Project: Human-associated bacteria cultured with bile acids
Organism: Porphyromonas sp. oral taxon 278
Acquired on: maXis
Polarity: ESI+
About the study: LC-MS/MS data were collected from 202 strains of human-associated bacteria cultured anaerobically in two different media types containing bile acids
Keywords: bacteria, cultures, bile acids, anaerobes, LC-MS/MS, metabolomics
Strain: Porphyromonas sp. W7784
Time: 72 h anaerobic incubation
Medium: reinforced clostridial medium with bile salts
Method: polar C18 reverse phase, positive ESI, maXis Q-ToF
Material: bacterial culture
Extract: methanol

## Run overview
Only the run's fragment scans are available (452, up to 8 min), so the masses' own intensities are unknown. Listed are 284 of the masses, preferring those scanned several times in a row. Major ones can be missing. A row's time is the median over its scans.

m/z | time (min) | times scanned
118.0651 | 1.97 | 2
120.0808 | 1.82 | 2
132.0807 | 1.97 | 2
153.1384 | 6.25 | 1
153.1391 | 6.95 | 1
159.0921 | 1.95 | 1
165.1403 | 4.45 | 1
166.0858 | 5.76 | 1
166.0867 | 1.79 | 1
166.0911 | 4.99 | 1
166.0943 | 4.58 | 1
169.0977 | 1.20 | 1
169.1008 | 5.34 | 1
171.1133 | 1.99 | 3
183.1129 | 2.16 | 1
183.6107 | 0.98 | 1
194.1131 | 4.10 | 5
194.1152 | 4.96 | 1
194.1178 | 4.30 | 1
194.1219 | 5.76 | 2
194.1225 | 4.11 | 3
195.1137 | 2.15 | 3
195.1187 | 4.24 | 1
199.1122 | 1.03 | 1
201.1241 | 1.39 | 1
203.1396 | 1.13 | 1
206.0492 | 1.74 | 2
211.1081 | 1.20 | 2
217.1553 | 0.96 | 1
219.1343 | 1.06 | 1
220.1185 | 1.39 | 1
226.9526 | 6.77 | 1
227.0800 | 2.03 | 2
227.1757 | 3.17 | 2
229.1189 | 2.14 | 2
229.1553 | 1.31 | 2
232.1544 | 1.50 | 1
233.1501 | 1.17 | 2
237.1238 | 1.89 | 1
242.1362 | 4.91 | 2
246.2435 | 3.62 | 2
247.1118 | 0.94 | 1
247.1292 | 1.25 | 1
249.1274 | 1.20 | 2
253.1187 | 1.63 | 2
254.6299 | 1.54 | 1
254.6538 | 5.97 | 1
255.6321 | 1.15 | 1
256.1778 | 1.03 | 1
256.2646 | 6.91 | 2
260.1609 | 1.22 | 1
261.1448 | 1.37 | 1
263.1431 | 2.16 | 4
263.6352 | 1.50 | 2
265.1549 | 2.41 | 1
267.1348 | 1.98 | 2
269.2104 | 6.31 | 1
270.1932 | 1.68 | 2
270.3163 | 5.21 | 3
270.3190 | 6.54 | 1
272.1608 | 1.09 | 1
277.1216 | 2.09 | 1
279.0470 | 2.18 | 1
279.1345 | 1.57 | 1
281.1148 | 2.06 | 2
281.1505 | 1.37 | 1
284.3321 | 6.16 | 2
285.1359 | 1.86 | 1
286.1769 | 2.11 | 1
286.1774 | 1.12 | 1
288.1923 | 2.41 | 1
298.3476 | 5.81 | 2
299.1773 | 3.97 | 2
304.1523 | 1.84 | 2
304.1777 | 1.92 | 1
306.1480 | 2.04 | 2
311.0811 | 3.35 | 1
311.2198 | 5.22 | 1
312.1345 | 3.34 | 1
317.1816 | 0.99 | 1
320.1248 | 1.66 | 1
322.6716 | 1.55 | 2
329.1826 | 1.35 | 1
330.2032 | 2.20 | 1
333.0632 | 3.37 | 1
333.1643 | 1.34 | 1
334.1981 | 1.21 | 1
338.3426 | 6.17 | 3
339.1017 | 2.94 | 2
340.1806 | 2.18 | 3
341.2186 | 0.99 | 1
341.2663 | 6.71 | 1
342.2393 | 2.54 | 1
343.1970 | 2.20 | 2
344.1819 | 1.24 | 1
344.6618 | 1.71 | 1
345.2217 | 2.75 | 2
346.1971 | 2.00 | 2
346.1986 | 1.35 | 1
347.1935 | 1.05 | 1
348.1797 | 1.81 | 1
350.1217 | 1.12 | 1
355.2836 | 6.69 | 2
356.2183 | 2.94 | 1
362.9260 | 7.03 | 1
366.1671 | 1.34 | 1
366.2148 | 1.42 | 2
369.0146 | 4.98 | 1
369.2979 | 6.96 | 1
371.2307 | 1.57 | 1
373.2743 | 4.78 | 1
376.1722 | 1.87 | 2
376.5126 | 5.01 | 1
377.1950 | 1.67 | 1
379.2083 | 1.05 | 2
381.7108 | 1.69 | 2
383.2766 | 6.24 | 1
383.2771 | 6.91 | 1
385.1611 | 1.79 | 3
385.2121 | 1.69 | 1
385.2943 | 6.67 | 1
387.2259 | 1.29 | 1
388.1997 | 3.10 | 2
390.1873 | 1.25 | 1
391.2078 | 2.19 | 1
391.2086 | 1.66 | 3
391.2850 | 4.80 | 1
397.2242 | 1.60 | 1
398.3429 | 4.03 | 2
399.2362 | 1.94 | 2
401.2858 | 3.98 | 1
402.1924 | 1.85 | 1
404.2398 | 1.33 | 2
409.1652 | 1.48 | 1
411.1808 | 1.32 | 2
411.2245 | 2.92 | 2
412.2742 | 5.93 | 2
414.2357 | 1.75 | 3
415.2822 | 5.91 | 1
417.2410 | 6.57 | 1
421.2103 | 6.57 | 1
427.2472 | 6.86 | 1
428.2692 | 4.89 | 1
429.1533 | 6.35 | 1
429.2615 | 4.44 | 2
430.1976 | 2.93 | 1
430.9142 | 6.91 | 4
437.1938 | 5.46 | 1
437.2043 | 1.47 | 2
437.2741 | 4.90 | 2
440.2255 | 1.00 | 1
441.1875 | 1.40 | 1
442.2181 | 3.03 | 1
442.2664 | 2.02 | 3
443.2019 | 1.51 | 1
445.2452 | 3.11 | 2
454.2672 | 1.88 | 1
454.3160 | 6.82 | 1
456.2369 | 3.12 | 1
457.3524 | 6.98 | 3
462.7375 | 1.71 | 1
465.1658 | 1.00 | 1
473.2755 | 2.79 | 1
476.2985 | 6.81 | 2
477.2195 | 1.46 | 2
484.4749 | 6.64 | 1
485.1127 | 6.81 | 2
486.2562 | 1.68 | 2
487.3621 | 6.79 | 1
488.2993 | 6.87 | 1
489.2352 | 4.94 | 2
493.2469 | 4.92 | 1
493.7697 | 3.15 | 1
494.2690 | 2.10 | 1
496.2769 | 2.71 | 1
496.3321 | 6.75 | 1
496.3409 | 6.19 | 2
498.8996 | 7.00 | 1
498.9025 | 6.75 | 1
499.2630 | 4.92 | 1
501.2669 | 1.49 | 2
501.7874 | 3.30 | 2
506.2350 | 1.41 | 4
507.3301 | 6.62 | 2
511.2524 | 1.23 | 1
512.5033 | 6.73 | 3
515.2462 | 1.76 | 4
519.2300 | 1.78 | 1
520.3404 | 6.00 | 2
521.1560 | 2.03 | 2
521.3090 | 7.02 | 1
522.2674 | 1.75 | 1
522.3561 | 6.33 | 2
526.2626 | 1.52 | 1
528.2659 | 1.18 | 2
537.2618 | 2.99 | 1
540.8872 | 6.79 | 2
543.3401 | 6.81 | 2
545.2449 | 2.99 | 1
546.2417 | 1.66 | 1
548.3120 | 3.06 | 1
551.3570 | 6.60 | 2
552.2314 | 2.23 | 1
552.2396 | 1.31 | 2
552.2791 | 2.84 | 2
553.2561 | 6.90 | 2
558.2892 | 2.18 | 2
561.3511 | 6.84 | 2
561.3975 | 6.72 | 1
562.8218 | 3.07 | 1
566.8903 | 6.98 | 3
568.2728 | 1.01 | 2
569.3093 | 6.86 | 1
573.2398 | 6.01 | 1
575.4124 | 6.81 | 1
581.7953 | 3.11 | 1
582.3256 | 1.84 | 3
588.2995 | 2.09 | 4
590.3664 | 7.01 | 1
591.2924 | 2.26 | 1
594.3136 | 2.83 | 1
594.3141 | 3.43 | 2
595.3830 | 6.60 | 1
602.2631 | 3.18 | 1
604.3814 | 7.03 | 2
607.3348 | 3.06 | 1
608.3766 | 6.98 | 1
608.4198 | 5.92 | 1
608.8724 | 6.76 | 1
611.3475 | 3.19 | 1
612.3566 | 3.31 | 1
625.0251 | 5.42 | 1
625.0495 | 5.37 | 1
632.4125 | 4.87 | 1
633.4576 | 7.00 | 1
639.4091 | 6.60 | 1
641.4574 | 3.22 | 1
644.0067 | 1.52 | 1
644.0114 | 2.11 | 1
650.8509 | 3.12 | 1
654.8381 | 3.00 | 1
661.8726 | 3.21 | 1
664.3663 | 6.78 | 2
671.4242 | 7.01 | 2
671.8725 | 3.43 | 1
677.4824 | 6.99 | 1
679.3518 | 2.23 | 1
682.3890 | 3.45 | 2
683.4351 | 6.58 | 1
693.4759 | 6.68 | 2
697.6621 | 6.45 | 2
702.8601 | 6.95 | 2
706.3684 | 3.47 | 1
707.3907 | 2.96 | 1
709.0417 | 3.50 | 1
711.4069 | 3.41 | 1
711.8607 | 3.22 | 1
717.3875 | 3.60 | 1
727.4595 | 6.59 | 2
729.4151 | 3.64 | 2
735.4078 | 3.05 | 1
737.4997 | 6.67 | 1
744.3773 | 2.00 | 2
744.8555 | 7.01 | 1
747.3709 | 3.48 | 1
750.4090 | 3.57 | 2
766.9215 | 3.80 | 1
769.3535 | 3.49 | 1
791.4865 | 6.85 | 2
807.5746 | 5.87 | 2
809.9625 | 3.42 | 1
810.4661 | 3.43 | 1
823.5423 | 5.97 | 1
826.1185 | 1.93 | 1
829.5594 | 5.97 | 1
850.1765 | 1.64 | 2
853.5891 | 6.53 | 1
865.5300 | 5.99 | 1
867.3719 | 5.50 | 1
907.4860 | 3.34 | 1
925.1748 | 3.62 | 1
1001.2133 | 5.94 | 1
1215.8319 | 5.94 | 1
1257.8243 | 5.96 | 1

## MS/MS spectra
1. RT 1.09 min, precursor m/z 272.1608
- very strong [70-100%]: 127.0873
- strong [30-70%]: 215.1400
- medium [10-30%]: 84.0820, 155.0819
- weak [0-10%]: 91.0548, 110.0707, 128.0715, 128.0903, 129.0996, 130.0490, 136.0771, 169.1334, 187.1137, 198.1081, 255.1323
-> [M+H]+ of C12H21N3O4; a weak lead is Gly-Pro-Val, CC(C)C(NC(=O)C1CCCN1C(=O)CN)C(=O)O or something close to it.
Peak formulas, by exact mass:
- 215.1400 C10H19N2O3+ (loss of C2H3NO)
- 155.0819 C7H11N2O2+ (loss of C5H11NO2)
- 130.0490 C5H8NO3+ (loss of C7H14N2O)
- 128.0715 C6H10NO2+ (loss of C6H12N2O2)
- 127.0873 C6H11N2O+ (loss of C6H11NO3)
- 110.0707 C5H8N3+ (loss of C7H14O4)
- 91.0548 C7H7+ (loss of C5H15N3O4)

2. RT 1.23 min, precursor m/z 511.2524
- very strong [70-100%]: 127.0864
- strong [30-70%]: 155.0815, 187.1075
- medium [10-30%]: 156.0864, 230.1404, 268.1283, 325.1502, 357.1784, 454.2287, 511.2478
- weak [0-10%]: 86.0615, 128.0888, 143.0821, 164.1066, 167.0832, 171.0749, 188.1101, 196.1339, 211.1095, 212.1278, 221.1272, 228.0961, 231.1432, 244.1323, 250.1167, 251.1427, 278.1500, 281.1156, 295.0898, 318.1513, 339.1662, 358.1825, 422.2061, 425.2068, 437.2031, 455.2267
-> [M+H]+ of C22H34N6O8; a weak lead is CC(NC(=O)C1CCCN1C(=O)CNC(=O)C1CC(O)CN1C(=O)C1CCCN1C(=O)CN)C(=O)O or something close to it.
Peak formulas, by exact mass:
- 511.2478 precursor
- 455.2267 C19H31N6O7+ (loss of C3H4O)
- 454.2287 C20H32N5O7+ (loss of C2H3NO)
- 325.1502 C14H21N4O5+ (loss of C8H14N2O3)
- 295.0898 C8H15N4O8+
- 278.1500 C14H20N3O3+
- 268.1283 C12H18N3O4+
- 251.1427 C18H19O+
- 244.1323 C15H18NO2+
- 230.1404 C12H16N5+
- 212.1278 C11H18NO3+
- 196.1339 C11H18NO2+
- 187.1075 C8H15N2O3+
- 164.1066 C10H14NO+
- 155.0815 C7H11N2O2+
- 143.0821 C6H11N2O2+
- 127.0864 C6H11N2O+

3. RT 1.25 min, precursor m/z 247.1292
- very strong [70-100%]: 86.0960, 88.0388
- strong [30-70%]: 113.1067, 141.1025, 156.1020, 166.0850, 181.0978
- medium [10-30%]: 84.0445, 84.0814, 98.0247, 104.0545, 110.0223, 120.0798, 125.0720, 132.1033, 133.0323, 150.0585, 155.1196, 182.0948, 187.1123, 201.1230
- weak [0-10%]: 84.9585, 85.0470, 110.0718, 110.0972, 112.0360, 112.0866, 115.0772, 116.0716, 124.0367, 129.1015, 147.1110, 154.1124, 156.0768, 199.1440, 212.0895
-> Likely aspartylleucine, CC(C)CC(NC(=O)C(N)CC(=O)O)C(=O)O or a close isomer (C10H18N2O5, [M+H]+).
Possible structures for C10H18N2O5 [M+H]+ (probability):
- aspartylleucine, CC(C)CC(NC(=O)C(N)CC(=O)O)C(=O)O (37%)
- Asp-Ile, CCC(C)C(NC(=O)C(N)CC(=O)O)C(=O)O (4%)
- other (59%)
Peak formulas, by exact mass:
- 201.1230 C9H17N2O3+ (loss of CH2O2)
- 181.0978 C9H13N2O2+
- 156.1020 C8H14NO2+ (loss of C2H5NO3)
- 141.1025 C7H13N2O+ (loss of C3H6O4)
- 129.1015 C6H13N2O+ (loss of C4H6O4)
- 120.0798 C8H10N+
- 116.0716 C5H10NO2+ (loss of C5H9NO3)
- 113.1067 C6H13N2+ (loss of C4H6O5)
- 110.0972 C7H12N+ (loss of C3H7NO5)
- 88.0388 C3H6NO2+ (loss of C7H13NO3)
- 86.0960 C5H12N+ (loss of C5H7NO5)
- 84.0814 C5H10N+ (loss of C5H9NO5)
- 84.0445 C4H6NO+ (loss of C6H13NO4)

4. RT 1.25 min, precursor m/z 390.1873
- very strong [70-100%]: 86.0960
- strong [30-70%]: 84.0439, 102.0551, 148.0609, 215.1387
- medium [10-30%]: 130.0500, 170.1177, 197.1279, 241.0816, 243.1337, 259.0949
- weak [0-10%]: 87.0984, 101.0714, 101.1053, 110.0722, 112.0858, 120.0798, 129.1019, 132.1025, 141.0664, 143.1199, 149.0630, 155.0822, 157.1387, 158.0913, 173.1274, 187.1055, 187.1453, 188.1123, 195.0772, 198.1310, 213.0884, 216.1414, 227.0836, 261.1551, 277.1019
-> [M+H]+ of C16H27N3O8; a weak lead is Glu-Leu-Glu, CC(C)CC(NC(=O)C(N)CCC(=O)O)C(=O)NC(CCC(=O)O)C(=O)O or something close to it.
Peak formulas, by exact mass:
- 277.1019 C10H17N2O7+ (loss of C6H11NO)
- 243.1337 C11H19N2O4+ (loss of C5H9NO4)
- 241.0816 C10H13N2O5+ (loss of C6H15NO3)
- 215.1387 C10H19N2O3+ (loss of C6H9NO5)
- 197.1279 C10H17N2O2+ (loss of C6H11NO6)
- 195.0772 C9H11N2O3+ (loss of C7H17NO5)
- 173.1274 C8H17N2O2+
- 170.1177 C9H16NO2+
- 148.0609 C5H10NO4+
- 141.0664 C6H9N2O2+
- 132.1025 C6H14NO2+
- 130.0500 C5H8NO3+
- 129.1019 C6H13N2O+
- 120.0798 C8H10N+
- 102.0551 C4H8NO2+
- 86.0960 C5H12N+
- 84.0439 C4H6NO+

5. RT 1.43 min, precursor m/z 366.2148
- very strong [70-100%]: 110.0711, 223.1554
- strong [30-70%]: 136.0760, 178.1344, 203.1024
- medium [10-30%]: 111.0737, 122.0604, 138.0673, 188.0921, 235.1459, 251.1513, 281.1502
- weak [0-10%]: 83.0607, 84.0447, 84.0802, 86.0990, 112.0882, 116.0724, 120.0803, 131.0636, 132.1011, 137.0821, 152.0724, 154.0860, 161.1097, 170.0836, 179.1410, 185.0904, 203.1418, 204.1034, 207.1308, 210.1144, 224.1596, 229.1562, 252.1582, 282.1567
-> [M+H]+ of C17H27N5O4; a weak lead is CCC(C)C(NC(=O)C(N)Cc1cnc[nH]1)C(=O)N1CCCC1C(=O)O or something close to it.
Possible structures for C17H27N5O4 [M+H]+ (probability):
- CCC(C)C(NC(=O)C(N)Cc1cnc[nH]1)C(=O)N1CCCC1C(=O)O (11%)
- CC(C)CC(NC(=O)C(N)Cc1cnc[nH]1)C(=O)N1CCCC1C(=O)O (7%)
- other (82%)
Peak formulas, by exact mass:
- 282.1567 C12H20N5O3+ (loss of C5H8O)
- 281.1502 C14H21N2O4+ (loss of C3H7N3)
- 223.1554 C11H19N4O+ (loss of C6H9NO3)
- 203.1024 C8H15N2O4+ (loss of C9H13N3)
- 178.1344 C10H16N3+ (loss of C7H12N2O4)
- 154.0860 C8H12NO2+
- 138.0673 C8H10O2+•
- 136.0760 C8H10NO+
- 132.1011 C6H14NO2+
- 122.0604 C7H8NO+
- 120.0803 C8H10N+
- 110.0711 C5H8N3+
- 84.0802 C5H10N+
- 84.0447 C4H6NO+
- 83.0607 C4H7N2+

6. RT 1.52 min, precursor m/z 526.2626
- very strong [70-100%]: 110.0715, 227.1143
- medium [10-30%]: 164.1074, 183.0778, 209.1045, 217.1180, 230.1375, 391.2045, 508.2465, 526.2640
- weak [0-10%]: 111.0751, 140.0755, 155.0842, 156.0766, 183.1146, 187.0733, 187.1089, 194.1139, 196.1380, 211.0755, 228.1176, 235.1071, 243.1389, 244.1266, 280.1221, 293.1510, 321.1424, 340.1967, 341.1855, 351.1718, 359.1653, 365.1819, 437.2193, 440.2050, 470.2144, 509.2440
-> [M+H]+ of C22H35N7O8; a weak lead is CC(C)CC(NC(=O)CNC(=O)C(N)CCC(=O)O)C(=O)NC(Cc1cnc[nH]1)C(=O)NC(C)C(=O)O or something close to it.
Possible structures for C22H35N7O8 [M+H]+ (probability):
- CC(C)CC(NC(=O)CNC(=O)C(N)CCC(=O)O)C(=O)NC(Cc1cnc[nH]1)C(=O)NC(C)C(=O)O (12%)
- other (88%)
Peak formulas, by exact mass:
- 526.2640 precursor
- 391.2045 C15H29N5O7+•
- 365.1819 C17H25N4O5+ (loss of C5H11N3O3)
- 359.1653 C13H23N6O6+ (loss of C9H13NO2)
- 293.1510 C15H21N2O4+
- 243.1389 C16H19O2+
- 235.1071 C12H15N2O3+
- 227.1143 C9H15N4O3+
- 217.1180 C9H17N2O4+
- 211.0755 C14H11O2+
- 187.0733 C8H7N6+
- 164.1074 C10H14NO+
- 156.0766 C6H10N3O2+
- 110.0715 C5H8N3+

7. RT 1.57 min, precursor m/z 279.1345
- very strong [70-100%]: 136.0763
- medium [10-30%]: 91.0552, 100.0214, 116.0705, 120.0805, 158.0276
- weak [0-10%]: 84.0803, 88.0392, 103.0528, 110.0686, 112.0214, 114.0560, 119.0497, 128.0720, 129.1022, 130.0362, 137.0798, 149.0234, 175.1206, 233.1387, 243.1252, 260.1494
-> [M+H]+ of C14H18N2O4: tyrosyl-proline, NC(Cc1ccc(O)cc1)C(=O)N1CCCC1C(=O)O, or an isomer much like it.
Peak formulas, by exact mass:
- 136.0763 C8H10NO+ (loss of C6H9NO3)
- 120.0805 C8H10N+ (loss of C6H9NO4)
- 119.0497 C8H7O+ (loss of C6H12N2O3)
- 116.0705 C5H10NO2+ (loss of C9H9NO2)
- 91.0552 C7H7+ (loss of C7H12N2O4)
- 88.0392 C3H6NO2+ (loss of C11H13NO2)
- 84.0803 C5H10N+ (loss of C9H9NO4)

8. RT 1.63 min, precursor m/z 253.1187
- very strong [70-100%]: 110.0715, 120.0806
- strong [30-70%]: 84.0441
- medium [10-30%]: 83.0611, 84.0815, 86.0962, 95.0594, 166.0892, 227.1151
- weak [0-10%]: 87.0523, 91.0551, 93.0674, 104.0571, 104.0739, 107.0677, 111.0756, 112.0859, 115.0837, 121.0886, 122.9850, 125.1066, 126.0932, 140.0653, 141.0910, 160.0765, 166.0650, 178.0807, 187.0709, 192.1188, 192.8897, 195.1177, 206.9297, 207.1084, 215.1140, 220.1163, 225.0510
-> Likely Ser-phe, NC(CO)C(=O)NC(Cc1ccccc1)C(=O)O or a close isomer (C12H16N2O4, [M+H]+).
Possible structures for C12H16N2O4 [M+H]+ (probability):
- Ser-phe, NC(CO)C(=O)NC(Cc1ccccc1)C(=O)O (27%)
- H-Phe-Ser-OH, NC(Cc1ccccc1)C(=O)NC(CO)C(=O)O (5%)
- other (68%)
Peak formulas, by exact mass:
- 227.1151 C11H17NO4+•
- 187.0709 C7H11N2O4+ (loss of C5H6)
- 141.0910 C8H13O2+ (loss of C4H4N2O2)
- 125.1066 C7H13N2+ (loss of C5H4O4)
- 120.0806 C8H10N+ (loss of C4H7NO4)
- 95.0594 C5H7N2+ (loss of C7H10O4)
- 86.0962 C5H12N+ (loss of C7H5NO4)
- 84.0815 C5H10N+ (loss of C7H7NO4)
- 84.0441 C4H6NO+ (loss of C8H11NO3)
- 83.0611 C4H7N2+ (loss of C8H10O4)

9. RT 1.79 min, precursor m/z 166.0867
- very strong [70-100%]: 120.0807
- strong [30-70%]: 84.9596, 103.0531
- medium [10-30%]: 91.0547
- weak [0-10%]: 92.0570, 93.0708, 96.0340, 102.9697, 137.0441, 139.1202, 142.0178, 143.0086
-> Likely Phenylalanine, NC(Cc1ccccc1)C(=O)O (C9H11NO2, [M+H]+). This scan alone may not settle the call.
Possible structures for C9H11NO2 [M+H]+ (probability):
- Phenylalanine, NC(Cc1ccccc1)C(=O)O (78%)
- other (22%)
Peak formulas, by exact mass:
- 120.0807 C8H10N+ phenylalanine immonium
- 91.0547 C7H7+ benzyl/tropylium

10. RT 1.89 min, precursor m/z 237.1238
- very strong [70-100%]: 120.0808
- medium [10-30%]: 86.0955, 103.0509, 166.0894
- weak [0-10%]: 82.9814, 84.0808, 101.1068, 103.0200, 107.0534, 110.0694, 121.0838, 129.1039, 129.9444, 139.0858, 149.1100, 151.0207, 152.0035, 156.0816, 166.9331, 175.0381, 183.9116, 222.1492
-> [M+H]+ of C12H16N2O3; a weak lead is Ala-phe, CC(N)C(=O)NC(Cc1ccccc1)C(=O)O or something close to it. Class: Carboxylic acids and derivatives.
Possible structures for C12H16N2O3 [M+H]+ (probability):
- Ala-phe, CC(N)C(=O)NC(Cc1ccccc1)C(=O)O (22%)
- beta-Ala-Phe, NCCC(=O)NC(Cc1ccccc1)C(=O)O (7%)
- other (71%)
Peak formulas, by exact mass:
- 156.0816 C11H10N+
- 120.0808 C8H10N+ (loss of C4H7NO3)
- 103.0509 C3H7N2O2+ (loss of C9H10O)
- 86.0955 C5H12N+ (loss of C7H5NO3)
- 84.0808 C5H10N+ (loss of C7H7NO3)

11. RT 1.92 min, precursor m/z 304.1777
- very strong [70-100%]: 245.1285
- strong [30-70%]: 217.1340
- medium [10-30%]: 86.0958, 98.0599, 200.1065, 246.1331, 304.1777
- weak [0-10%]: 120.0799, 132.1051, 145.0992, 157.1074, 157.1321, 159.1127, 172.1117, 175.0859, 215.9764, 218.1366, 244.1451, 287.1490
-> Likely N=C(N)NCCCC1NC(=O)C(Cc2ccccc2)NC1=O or a close isomer (C15H21N5O2, [M+H]+).
Peak formulas, by exact mass:
- 304.1777 precursor
- 287.1490 C15H19N4O2+ (loss of NH3)
- 245.1285 C14H17N2O2+ (loss of CH5N3)
- 244.1451 C14H18N3O+ (loss of CH4N2O)
- 217.1340 C13H17N2O+ (loss of C2H5N3O)
- 200.1065 C13H14NO+ (loss of C2H8N4O)
- 175.0859 C10H11N2O+ (loss of C5H11N3O)
- 159.1127 C7H15N2O2+ (loss of C8H7N3)
- 120.0799 C8H10N+ (loss of C7H12N4O2)
- 98.0599 C5H8NO+
- 86.0958 C5H12N+

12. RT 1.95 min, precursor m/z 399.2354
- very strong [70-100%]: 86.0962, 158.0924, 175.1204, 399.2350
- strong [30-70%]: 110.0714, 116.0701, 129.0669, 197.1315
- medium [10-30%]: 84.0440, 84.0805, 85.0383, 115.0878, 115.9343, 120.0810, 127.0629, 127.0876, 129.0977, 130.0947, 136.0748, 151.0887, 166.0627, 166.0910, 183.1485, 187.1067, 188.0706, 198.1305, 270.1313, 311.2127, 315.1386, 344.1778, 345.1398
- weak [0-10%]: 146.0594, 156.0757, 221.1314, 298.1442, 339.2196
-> [M+H]+ of C17H30N6O5; a weak lead is Pyroglutamylisoleucylarginine, CCC(C)C(NC(=O)C1CCC(=O)N1)C(=O)NC(CCCN=C(N)N)C(=O)O or something close to it.
Peak formulas, by exact mass:
- 399.2350 precursor
- 270.1313 C11H18N4O4+•
- 188.0706 C11H10NO2+
- 183.1485 C10H19N2O+
- 166.0627 C9H10O3+•
- 158.0924 C6H12N3O2+
- 146.0594 C9H8NO+
- 136.0748 C8H10NO+
- 120.0810 C8H10N+
- 116.0701 C5H10NO2+
- 110.0714 C5H8N3+
- 86.0962 C5H12N+
- 84.0805 C5H10N+
- 84.0440 C4H6NO+

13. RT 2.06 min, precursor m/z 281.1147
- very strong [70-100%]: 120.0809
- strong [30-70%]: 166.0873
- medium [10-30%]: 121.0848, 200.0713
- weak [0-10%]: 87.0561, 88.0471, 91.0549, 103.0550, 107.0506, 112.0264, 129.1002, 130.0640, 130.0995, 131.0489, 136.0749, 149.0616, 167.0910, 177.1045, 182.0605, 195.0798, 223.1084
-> [M+H]+ of C13H16N2O5: Asp-Phe, NC(CC(=O)O)C(=O)NC(Cc1ccccc1)C(=O)O, or an isomer much like it. Class: Carboxylic acids and derivatives.
Peak formulas, by exact mass:
- 223.1084 C11H15N2O3+ (loss of C2H2O2)
- 200.0713 C12H10NO2+
- 182.0605 C12H8NO+
- 136.0749 C8H10NO+ (loss of C5H7NO4)
- 131.0489 C9H7O+ (loss of C4H10N2O4)
- 120.0809 C8H10N+ (loss of C5H7NO5)
- 91.0549 C7H7+ (loss of C6H10N2O5)
- 87.0561 C3H7N2O+ (loss of C10H10O4)

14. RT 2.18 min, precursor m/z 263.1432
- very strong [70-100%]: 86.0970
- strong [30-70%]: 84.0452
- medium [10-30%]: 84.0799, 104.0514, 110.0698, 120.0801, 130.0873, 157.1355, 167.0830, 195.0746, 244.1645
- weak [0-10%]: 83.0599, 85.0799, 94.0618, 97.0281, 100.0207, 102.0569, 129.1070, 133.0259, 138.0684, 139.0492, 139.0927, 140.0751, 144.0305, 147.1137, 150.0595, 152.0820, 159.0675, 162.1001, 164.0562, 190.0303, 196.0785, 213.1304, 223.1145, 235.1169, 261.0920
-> Ion C11H23N2O3S+, likely [M+H]+ of C11H22N2O3S; structure open.
Possible structures for C11H22N2O3S [M+H]+ (probability):
- Leu-met, CSCCC(NC(=O)C(N)CC(C)C)C(=O)O (17%)
- H-Ile-Met-OH, CCC(C)C(N)C(=O)NC(CCSC)C(=O)O (6%)
- other (77%)
Peak formulas, by exact mass:
- 147.1137 C6H15N2O2+ (loss of C5H8OS)
- 139.0492 C6H7N2O2+
- 120.0801 C8H10N+
- 86.0970 C5H12N+ (loss of C6H11NO3S)
- 84.0799 C5H10N+ (loss of C6H13NO3S)
- 84.0452 C4H6NO+ (loss of C7H17NO2S)
- 83.0599 C4H7N2+ (loss of C7H16O3S)

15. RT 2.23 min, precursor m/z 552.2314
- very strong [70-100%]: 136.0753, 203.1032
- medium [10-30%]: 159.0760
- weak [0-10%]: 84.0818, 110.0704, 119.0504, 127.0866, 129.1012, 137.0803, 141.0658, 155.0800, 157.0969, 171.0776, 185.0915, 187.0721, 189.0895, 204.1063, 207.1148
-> [M+H]+ of C24H33N5O10; a weak lead is CC(NC(=O)C(N)CC(=O)O)C(=O)NC(Cc1ccc(O)cc1)C(=O)N1CCCC1C(=O)NC(CO)C(=O)O or something close to it.
Peak formulas, by exact mass:
- 203.1032 C8H15N2O4+
- 187.0721 C7H11N2O4+
- 159.0760 C6H11N2O3+
- 136.0753 C8H10NO+
- 127.0866 C6H11N2O+
- 110.0704 C5H8N3+

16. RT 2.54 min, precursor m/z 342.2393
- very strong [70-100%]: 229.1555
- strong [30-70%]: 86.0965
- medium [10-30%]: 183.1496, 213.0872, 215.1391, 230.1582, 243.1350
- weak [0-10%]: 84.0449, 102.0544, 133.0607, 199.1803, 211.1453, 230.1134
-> [M+H]+ of C17H31N3O4: diprotin A, CCC(C)C(N)C(=O)N1CCCC1C(=O)NC(C(=O)O)C(C)CC, or an isomer much like it.
Peak formulas, by exact mass:
- 243.1350 C11H19N2O4+ (loss of C6H13N)
- 230.1134 C9H16N3O4+ (loss of C8H16)
- 229.1555 C11H21N2O3+ (loss of C6H11NO)
- 215.1391 C10H19N2O3+ (loss of C7H13NO)
- 213.0872 C9H13N2O4+ (loss of C8H19N)
- 211.1453 C11H19N2O2+ (loss of C6H13NO2)
- 199.1803 C11H23N2O+ (loss of C6H9NO3)
- 183.1496 C10H19N2O+ (loss of C7H13NO3)
- 86.0965 C5H12N+
- 84.0449 C4H6NO+

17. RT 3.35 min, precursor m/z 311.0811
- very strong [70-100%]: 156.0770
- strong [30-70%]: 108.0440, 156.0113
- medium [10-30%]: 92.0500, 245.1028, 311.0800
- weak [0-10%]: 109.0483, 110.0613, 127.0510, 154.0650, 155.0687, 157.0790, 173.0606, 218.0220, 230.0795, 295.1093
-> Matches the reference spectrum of Sulfadimethoxine. Formula C12H14N4O4S, ion [M+H]+, structure COc1cc(NS(=O)(=O)c2ccc(N)cc2)nc(OC)n1. Alternative with the same formula: Sulfadoxine (COc1ncnc(NS(=O)(=O)c2ccc(N)cc2)c1OC).
Peak formulas, by exact mass:
- 311.0800 precursor
- 245.1028 C12H13N4O2+ (loss of H2O2S)
- 218.0220 C6H8N3O4S+ (loss of C6H7N)
- 156.0770 C6H10N3O2+ (loss of C6H5NO2S)
- 156.0113 C6H6NO2S+ (loss of C6H9N3O2)
- 127.0510 C5H7N2O2+ (loss of C7H8N2O2S)
- 108.0440 C6H6NO+
- 92.0500 C6H6N+

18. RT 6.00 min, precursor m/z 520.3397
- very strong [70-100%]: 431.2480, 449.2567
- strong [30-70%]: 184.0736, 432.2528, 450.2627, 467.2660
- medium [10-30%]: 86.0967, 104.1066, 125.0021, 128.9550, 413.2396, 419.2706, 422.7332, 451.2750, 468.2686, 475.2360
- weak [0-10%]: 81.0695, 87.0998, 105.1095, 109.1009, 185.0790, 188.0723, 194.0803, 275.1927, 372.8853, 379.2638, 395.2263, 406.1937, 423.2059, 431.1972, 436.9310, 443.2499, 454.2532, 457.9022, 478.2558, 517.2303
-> Level 3: LPC 18:2 | C26H50NO7P | [M+H]+.
Peak formulas, by exact mass:
- 419.2706 C25H40O3P+
- 194.0803 C10H12NO3+
- 184.0736 C5H15NO4P+
- 109.1009 C8H13+
- 104.1066 C5H14NO+
- 86.0967 C5H12N+
- 81.0695 C6H9+

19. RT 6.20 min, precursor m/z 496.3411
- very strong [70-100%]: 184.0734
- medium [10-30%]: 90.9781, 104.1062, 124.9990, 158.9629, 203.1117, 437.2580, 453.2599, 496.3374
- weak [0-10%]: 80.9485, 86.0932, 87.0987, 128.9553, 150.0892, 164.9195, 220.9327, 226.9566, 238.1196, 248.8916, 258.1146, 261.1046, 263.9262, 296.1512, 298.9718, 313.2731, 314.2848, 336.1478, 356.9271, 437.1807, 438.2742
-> LPC 16:0, C24H50NO7P, [M+H]+; lysophosphatidylcholine by its class-specific fragments.
Peak formulas, by exact mass:
- 496.3374 precursor
- 314.2848 C22H36N+
- 313.2731 C19H37O3+ (loss of C5H14NO4P)
- 238.1196 C9H21NO4P+
- 184.0734 C5H15NO4P+
- 124.9990 C2H6O4P+
- 104.1062 C5H14NO+

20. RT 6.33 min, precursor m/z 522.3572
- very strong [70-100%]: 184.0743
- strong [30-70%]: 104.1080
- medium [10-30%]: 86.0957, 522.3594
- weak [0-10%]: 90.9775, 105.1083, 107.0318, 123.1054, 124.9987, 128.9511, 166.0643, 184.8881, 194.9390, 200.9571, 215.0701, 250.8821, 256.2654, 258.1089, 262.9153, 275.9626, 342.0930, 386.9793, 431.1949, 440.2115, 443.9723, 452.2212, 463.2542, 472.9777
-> LPC 18:1, C26H52NO7P, [M+H]+; lysophosphatidylcholine by its class-specific fragments.
Peak formulas, by exact mass:
- 522.3594 precursor
- 258.1089 C8H21NO6P+
- 215.0701 C13H11O3+
- 184.0743 C5H15NO4P+
- 166.0643 C12H8N+
- 86.0957 C5H12N+

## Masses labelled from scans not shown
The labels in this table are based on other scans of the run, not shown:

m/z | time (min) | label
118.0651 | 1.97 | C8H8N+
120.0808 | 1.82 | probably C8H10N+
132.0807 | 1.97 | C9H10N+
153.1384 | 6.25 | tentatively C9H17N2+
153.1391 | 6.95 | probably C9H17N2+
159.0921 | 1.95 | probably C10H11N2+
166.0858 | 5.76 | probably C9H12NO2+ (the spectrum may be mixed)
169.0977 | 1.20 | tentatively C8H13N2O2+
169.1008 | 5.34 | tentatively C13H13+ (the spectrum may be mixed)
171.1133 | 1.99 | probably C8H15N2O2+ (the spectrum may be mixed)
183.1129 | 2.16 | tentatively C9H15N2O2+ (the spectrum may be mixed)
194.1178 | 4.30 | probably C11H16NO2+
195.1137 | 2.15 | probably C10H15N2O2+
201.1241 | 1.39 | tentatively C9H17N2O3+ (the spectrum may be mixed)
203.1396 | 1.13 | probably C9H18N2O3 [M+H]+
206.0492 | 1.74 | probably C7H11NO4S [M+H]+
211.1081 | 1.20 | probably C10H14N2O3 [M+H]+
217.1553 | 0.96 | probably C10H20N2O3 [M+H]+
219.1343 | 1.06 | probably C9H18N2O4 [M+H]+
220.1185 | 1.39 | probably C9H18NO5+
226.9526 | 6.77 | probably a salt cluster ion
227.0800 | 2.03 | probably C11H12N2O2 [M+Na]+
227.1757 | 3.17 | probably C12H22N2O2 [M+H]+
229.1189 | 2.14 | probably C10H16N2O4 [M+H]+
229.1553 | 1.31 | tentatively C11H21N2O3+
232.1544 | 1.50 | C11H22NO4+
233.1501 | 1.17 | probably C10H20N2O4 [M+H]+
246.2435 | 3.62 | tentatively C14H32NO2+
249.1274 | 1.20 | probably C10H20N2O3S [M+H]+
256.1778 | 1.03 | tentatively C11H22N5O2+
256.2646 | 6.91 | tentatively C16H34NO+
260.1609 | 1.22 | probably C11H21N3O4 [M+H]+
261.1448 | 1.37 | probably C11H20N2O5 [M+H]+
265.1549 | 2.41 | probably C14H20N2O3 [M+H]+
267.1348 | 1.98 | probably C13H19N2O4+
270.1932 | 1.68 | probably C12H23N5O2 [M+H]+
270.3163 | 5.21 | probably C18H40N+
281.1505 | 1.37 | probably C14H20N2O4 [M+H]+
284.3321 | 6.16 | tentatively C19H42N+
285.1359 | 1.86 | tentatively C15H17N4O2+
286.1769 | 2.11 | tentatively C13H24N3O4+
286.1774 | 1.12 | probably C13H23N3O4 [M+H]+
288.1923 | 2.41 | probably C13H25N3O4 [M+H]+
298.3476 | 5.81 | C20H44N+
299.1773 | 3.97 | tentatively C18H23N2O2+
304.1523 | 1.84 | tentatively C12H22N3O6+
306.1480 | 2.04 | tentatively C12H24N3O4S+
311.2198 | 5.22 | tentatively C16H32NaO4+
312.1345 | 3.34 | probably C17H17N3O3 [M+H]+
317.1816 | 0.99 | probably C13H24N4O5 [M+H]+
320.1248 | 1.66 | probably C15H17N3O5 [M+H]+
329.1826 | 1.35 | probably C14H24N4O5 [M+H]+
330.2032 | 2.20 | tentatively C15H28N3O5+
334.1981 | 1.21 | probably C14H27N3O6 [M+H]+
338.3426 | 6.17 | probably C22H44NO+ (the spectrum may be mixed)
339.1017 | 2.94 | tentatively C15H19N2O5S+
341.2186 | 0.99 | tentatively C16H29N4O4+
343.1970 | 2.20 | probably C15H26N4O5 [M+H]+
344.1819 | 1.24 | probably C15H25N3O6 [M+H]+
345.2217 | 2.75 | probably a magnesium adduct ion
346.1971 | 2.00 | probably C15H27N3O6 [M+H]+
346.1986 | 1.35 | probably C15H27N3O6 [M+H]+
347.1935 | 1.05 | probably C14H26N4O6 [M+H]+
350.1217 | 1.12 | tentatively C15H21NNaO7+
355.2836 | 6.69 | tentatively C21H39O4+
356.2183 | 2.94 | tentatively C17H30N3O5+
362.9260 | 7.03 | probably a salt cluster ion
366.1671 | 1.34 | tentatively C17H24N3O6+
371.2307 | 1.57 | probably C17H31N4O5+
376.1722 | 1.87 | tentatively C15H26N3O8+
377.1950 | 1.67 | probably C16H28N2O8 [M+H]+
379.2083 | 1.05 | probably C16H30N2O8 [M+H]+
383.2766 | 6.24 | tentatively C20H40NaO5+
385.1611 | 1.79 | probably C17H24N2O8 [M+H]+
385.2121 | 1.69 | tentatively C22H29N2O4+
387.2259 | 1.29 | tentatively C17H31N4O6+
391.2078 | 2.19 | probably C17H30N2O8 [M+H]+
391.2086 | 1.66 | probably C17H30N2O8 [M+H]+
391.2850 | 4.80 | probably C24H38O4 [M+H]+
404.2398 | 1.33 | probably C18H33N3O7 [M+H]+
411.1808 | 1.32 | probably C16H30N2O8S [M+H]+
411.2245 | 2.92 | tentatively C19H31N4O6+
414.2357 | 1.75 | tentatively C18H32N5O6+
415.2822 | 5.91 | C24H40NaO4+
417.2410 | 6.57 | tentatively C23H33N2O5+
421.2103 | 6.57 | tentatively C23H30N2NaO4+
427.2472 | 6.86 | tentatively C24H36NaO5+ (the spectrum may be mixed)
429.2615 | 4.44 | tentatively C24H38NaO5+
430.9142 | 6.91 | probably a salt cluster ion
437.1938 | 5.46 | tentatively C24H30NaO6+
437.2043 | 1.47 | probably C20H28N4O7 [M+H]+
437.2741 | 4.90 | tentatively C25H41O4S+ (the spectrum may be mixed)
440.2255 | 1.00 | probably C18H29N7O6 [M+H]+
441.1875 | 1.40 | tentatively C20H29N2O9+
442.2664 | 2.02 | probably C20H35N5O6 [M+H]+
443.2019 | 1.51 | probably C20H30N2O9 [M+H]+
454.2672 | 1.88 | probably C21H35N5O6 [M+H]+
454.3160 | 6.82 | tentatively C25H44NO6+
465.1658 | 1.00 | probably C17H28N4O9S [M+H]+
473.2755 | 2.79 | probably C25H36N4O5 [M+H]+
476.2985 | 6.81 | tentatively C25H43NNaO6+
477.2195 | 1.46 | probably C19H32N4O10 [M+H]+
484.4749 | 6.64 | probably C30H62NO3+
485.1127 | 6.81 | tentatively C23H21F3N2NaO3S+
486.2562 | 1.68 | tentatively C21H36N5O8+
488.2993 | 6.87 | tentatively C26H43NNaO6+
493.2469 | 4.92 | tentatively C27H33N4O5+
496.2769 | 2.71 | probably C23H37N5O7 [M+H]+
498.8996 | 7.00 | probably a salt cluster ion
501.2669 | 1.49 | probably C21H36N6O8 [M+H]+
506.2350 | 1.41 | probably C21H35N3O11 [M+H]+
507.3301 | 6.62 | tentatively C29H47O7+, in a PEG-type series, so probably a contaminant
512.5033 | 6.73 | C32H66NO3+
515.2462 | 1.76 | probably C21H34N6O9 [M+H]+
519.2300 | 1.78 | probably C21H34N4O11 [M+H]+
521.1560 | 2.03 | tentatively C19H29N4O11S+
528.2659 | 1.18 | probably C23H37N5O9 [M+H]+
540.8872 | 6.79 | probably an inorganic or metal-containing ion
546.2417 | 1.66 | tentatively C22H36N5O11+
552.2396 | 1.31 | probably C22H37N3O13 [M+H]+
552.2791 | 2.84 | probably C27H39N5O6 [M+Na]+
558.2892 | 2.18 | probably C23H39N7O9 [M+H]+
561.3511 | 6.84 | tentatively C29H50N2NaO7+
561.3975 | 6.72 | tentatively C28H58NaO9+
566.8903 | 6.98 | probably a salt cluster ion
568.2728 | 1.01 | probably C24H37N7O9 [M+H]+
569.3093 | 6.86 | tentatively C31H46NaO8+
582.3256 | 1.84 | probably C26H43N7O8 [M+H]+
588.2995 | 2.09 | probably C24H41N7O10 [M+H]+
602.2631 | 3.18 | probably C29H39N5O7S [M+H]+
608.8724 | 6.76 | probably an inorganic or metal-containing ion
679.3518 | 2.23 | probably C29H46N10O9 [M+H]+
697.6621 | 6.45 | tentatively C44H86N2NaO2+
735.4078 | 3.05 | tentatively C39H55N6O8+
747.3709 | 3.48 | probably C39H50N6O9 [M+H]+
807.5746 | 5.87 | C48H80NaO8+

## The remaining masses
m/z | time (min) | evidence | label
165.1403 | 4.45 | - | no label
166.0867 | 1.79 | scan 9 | likely Phenylalanine, C9H11NO2 [M+H]+
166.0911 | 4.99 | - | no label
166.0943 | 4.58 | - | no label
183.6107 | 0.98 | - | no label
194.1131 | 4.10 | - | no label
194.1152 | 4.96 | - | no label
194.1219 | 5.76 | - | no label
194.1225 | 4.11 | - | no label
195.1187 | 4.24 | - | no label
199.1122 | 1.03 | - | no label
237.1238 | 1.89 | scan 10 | tentatively Ala-phe or an isomer, C12H16N2O3 [M+H]+
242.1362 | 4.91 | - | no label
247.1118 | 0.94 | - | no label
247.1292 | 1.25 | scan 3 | likely aspartylleucine or an isomer, C10H18N2O5 [M+H]+
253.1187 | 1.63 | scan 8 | likely Ser-phe or an isomer, C12H16N2O4 [M+H]+
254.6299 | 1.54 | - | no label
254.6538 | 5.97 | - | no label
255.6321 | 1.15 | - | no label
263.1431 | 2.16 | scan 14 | probably C11H22N2O3S [M+H]+
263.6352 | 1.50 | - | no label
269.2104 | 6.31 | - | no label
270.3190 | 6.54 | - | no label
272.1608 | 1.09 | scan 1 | tentatively Gly-Pro-Val or an isomer, C12H21N3O4 [M+H]+
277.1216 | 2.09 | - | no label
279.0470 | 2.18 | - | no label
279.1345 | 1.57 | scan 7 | tyrosyl-proline or an isomer, C14H18N2O4 [M+H]+
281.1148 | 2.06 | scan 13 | Asp-Phe or an isomer, C13H16N2O5 [M+H]+
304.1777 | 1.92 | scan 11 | likely N=C(N)NCCCC1NC(=O)C(Cc2ccccc2)NC1=O or an isomer, C15H21N5O2 [M+H]+
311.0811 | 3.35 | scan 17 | putatively Sulfadimethoxine or an isomer, C12H14N4O4S [M+H]+, often an added standard
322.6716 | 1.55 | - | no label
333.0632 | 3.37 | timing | probably [M+Na]+ of the molecule that gives 311.0811 (putatively Sulfadimethoxine or an isomer), often an added standard
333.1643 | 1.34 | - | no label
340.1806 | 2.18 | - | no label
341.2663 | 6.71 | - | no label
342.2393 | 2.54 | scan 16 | diprotin A or an isomer, C17H31N3O4 [M+H]+
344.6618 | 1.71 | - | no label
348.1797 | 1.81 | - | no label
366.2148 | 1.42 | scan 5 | tentatively CCC(C)C(NC(=O)C(N)Cc1cnc[nH]1)C(=O)N1CCCC1C(=O)O or an isomer, C17H27N5O4 [M+H]+
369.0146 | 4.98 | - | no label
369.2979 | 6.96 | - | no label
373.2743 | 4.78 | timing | probably [M+H-H2O]+ of the molecule that gives 391.2850 (C24H38O4)
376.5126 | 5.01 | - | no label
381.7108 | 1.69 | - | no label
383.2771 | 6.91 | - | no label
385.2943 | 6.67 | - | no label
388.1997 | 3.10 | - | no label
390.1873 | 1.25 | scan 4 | tentatively Glu-Leu-Glu or an isomer, C16H27N3O8 [M+H]+
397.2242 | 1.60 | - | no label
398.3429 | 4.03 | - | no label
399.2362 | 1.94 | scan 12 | tentatively Pyroglutamylisoleucylarginine or an isomer, C17H30N6O5 [M+H]+
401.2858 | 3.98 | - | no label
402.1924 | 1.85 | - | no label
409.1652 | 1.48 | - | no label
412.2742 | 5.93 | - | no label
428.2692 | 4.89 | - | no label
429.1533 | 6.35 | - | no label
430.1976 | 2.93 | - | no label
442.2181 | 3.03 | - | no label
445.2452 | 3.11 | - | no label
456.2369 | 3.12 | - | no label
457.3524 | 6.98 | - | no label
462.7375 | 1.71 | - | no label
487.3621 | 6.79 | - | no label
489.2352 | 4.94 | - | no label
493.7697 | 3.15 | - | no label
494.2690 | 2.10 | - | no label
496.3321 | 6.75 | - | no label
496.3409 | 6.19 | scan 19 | LPC 16:0, C24H50NO7P [M+H]+
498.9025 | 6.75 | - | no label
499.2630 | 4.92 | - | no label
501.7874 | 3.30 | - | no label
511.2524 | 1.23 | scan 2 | tentatively CC(NC(=O)C1CCCN1C(=O)CNC(=O)C1CC(O)CN1C(=O)C1CCCN1C(=O)CN)C(=O)O or an isomer, C22H34N6O8 [M+H]+
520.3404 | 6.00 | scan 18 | LPC 18:2, C26H50NO7P [M+H]+
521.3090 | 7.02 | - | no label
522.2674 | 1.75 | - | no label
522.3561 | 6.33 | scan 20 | LPC 18:1, C26H52NO7P [M+H]+
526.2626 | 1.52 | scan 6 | tentatively CC(C)CC(NC(=O)CNC(=O)C(N)CCC(=O)O)C(=O)NC(Cc1cnc[nH]1)C(=O)NC(C)C(=O)O or an isomer, C22H35N7O8 [M+H]+
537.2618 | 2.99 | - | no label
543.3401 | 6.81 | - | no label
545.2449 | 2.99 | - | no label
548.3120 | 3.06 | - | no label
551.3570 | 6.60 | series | probably an ethoxylated polymer, one of a series 44.026 Da apart in neutral mass
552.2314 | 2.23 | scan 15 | tentatively CC(NC(=O)C(N)CC(=O)O)C(=O)NC(Cc1ccc(O)cc1)C(=O)N1CCCC1C(=O)NC(CO)C(=O)O or an isomer, C24H33N5O10 [M+H]+
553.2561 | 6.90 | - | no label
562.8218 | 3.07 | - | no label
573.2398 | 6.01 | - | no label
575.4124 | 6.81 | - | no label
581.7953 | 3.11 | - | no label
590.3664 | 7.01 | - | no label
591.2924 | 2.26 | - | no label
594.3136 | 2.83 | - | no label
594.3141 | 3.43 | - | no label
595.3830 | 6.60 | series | probably an ethoxylated polymer, one of a series 44.026 Da apart in neutral mass
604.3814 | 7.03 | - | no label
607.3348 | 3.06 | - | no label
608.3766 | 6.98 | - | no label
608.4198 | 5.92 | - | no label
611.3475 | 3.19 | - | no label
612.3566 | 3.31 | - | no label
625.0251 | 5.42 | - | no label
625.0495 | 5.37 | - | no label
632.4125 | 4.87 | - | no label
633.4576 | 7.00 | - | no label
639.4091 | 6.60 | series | probably an ethoxylated polymer, one of a series 44.026 Da apart in neutral mass
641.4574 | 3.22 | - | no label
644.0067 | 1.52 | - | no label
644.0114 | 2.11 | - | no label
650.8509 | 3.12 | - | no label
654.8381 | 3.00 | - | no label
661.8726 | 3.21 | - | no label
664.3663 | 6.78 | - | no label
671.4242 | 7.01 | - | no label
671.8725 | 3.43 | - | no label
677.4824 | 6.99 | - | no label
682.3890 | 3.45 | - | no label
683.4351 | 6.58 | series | probably an ethoxylated polymer, one of a series 44.026 Da apart in neutral mass
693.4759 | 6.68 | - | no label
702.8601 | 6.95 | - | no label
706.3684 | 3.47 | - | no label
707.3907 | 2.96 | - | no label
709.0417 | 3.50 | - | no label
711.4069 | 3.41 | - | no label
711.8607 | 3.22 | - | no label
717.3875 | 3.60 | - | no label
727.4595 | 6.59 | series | probably an ethoxylated polymer, one of a series 44.026 Da apart in neutral mass
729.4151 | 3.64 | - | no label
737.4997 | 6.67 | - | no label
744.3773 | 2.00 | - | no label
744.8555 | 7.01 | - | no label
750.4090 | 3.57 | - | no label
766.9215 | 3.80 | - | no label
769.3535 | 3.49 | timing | probably [M+Na]+ of the molecule that gives 747.3709 (C39H50N6O9)
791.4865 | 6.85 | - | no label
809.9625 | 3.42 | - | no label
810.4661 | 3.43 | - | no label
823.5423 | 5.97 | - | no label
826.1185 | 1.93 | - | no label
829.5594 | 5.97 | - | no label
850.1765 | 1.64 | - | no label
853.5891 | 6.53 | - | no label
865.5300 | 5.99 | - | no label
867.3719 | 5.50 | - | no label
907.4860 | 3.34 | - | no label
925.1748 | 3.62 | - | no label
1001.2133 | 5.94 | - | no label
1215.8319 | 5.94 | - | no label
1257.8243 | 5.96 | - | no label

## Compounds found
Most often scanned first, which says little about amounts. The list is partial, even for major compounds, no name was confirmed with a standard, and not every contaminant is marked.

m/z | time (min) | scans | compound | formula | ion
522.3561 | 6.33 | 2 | LPC 18:1 | C26H52NO7P | [M+H]+
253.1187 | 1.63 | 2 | likely Ser-phe or an isomer | C12H16N2O4 | [M+H]+
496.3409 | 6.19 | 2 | LPC 16:0 | C24H50NO7P | [M+H]+
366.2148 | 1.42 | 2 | tentatively CCC(C)C(NC(=O)C(N)Cc1cnc[nH]1)C(=O)N1CCCC1C(=O)O or an isomer | C17H27N5O4 | [M+H]+
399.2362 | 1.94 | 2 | tentatively Pyroglutamylisoleucylarginine or an isomer | C17H30N6O5 | [M+H]+
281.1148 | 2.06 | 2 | Asp-Phe or an isomer | C13H16N2O5 | [M+H]+
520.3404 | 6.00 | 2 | LPC 18:2 | C26H50NO7P | [M+H]+
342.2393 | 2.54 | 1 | diprotin A or an isomer | C17H31N3O4 | [M+H]+
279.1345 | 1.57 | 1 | tyrosyl-proline or an isomer | C14H18N2O4 | [M+H]+
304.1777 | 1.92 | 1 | likely N=C(N)NCCCC1NC(=O)C(Cc2ccccc2)NC1=O or an isomer | C15H21N5O2 | [M+H]+
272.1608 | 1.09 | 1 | tentatively Gly-Pro-Val or an isomer | C12H21N3O4 | [M+H]+
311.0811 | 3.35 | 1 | putatively Sulfadimethoxine or an isomer, often an added standard | C12H14N4O4S | [M+H]+
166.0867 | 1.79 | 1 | likely Phenylalanine | C9H11NO2 | [M+H]+
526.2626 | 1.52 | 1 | tentatively CC(C)CC(NC(=O)CNC(=O)C(N)CCC(=O)O)C(=O)NC(Cc1cnc[nH]1)C(=O)NC(C)C(=O)O or an isomer | C22H35N7O8 | [M+H]+
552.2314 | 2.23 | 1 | tentatively CC(NC(=O)C(N)CC(=O)O)C(=O)NC(Cc1ccc(O)cc1)C(=O)N1CCCC1C(=O)NC(CO)C(=O)O or an isomer | C24H33N5O10 | [M+H]+
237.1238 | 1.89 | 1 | tentatively Ala-phe or an isomer | C12H16N2O3 | [M+H]+
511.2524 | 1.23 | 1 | tentatively CC(NC(=O)C1CCCN1C(=O)CNC(=O)C1CC(O)CN1C(=O)C1CCCN1C(=O)CN)C(=O)O or an isomer | C22H34N6O8 | [M+H]+
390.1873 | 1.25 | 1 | tentatively Glu-Leu-Glu or an isomer | C16H27N3O8 | [M+H]+
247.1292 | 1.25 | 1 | likely aspartylleucine or an isomer | C10H18N2O5 | [M+H]+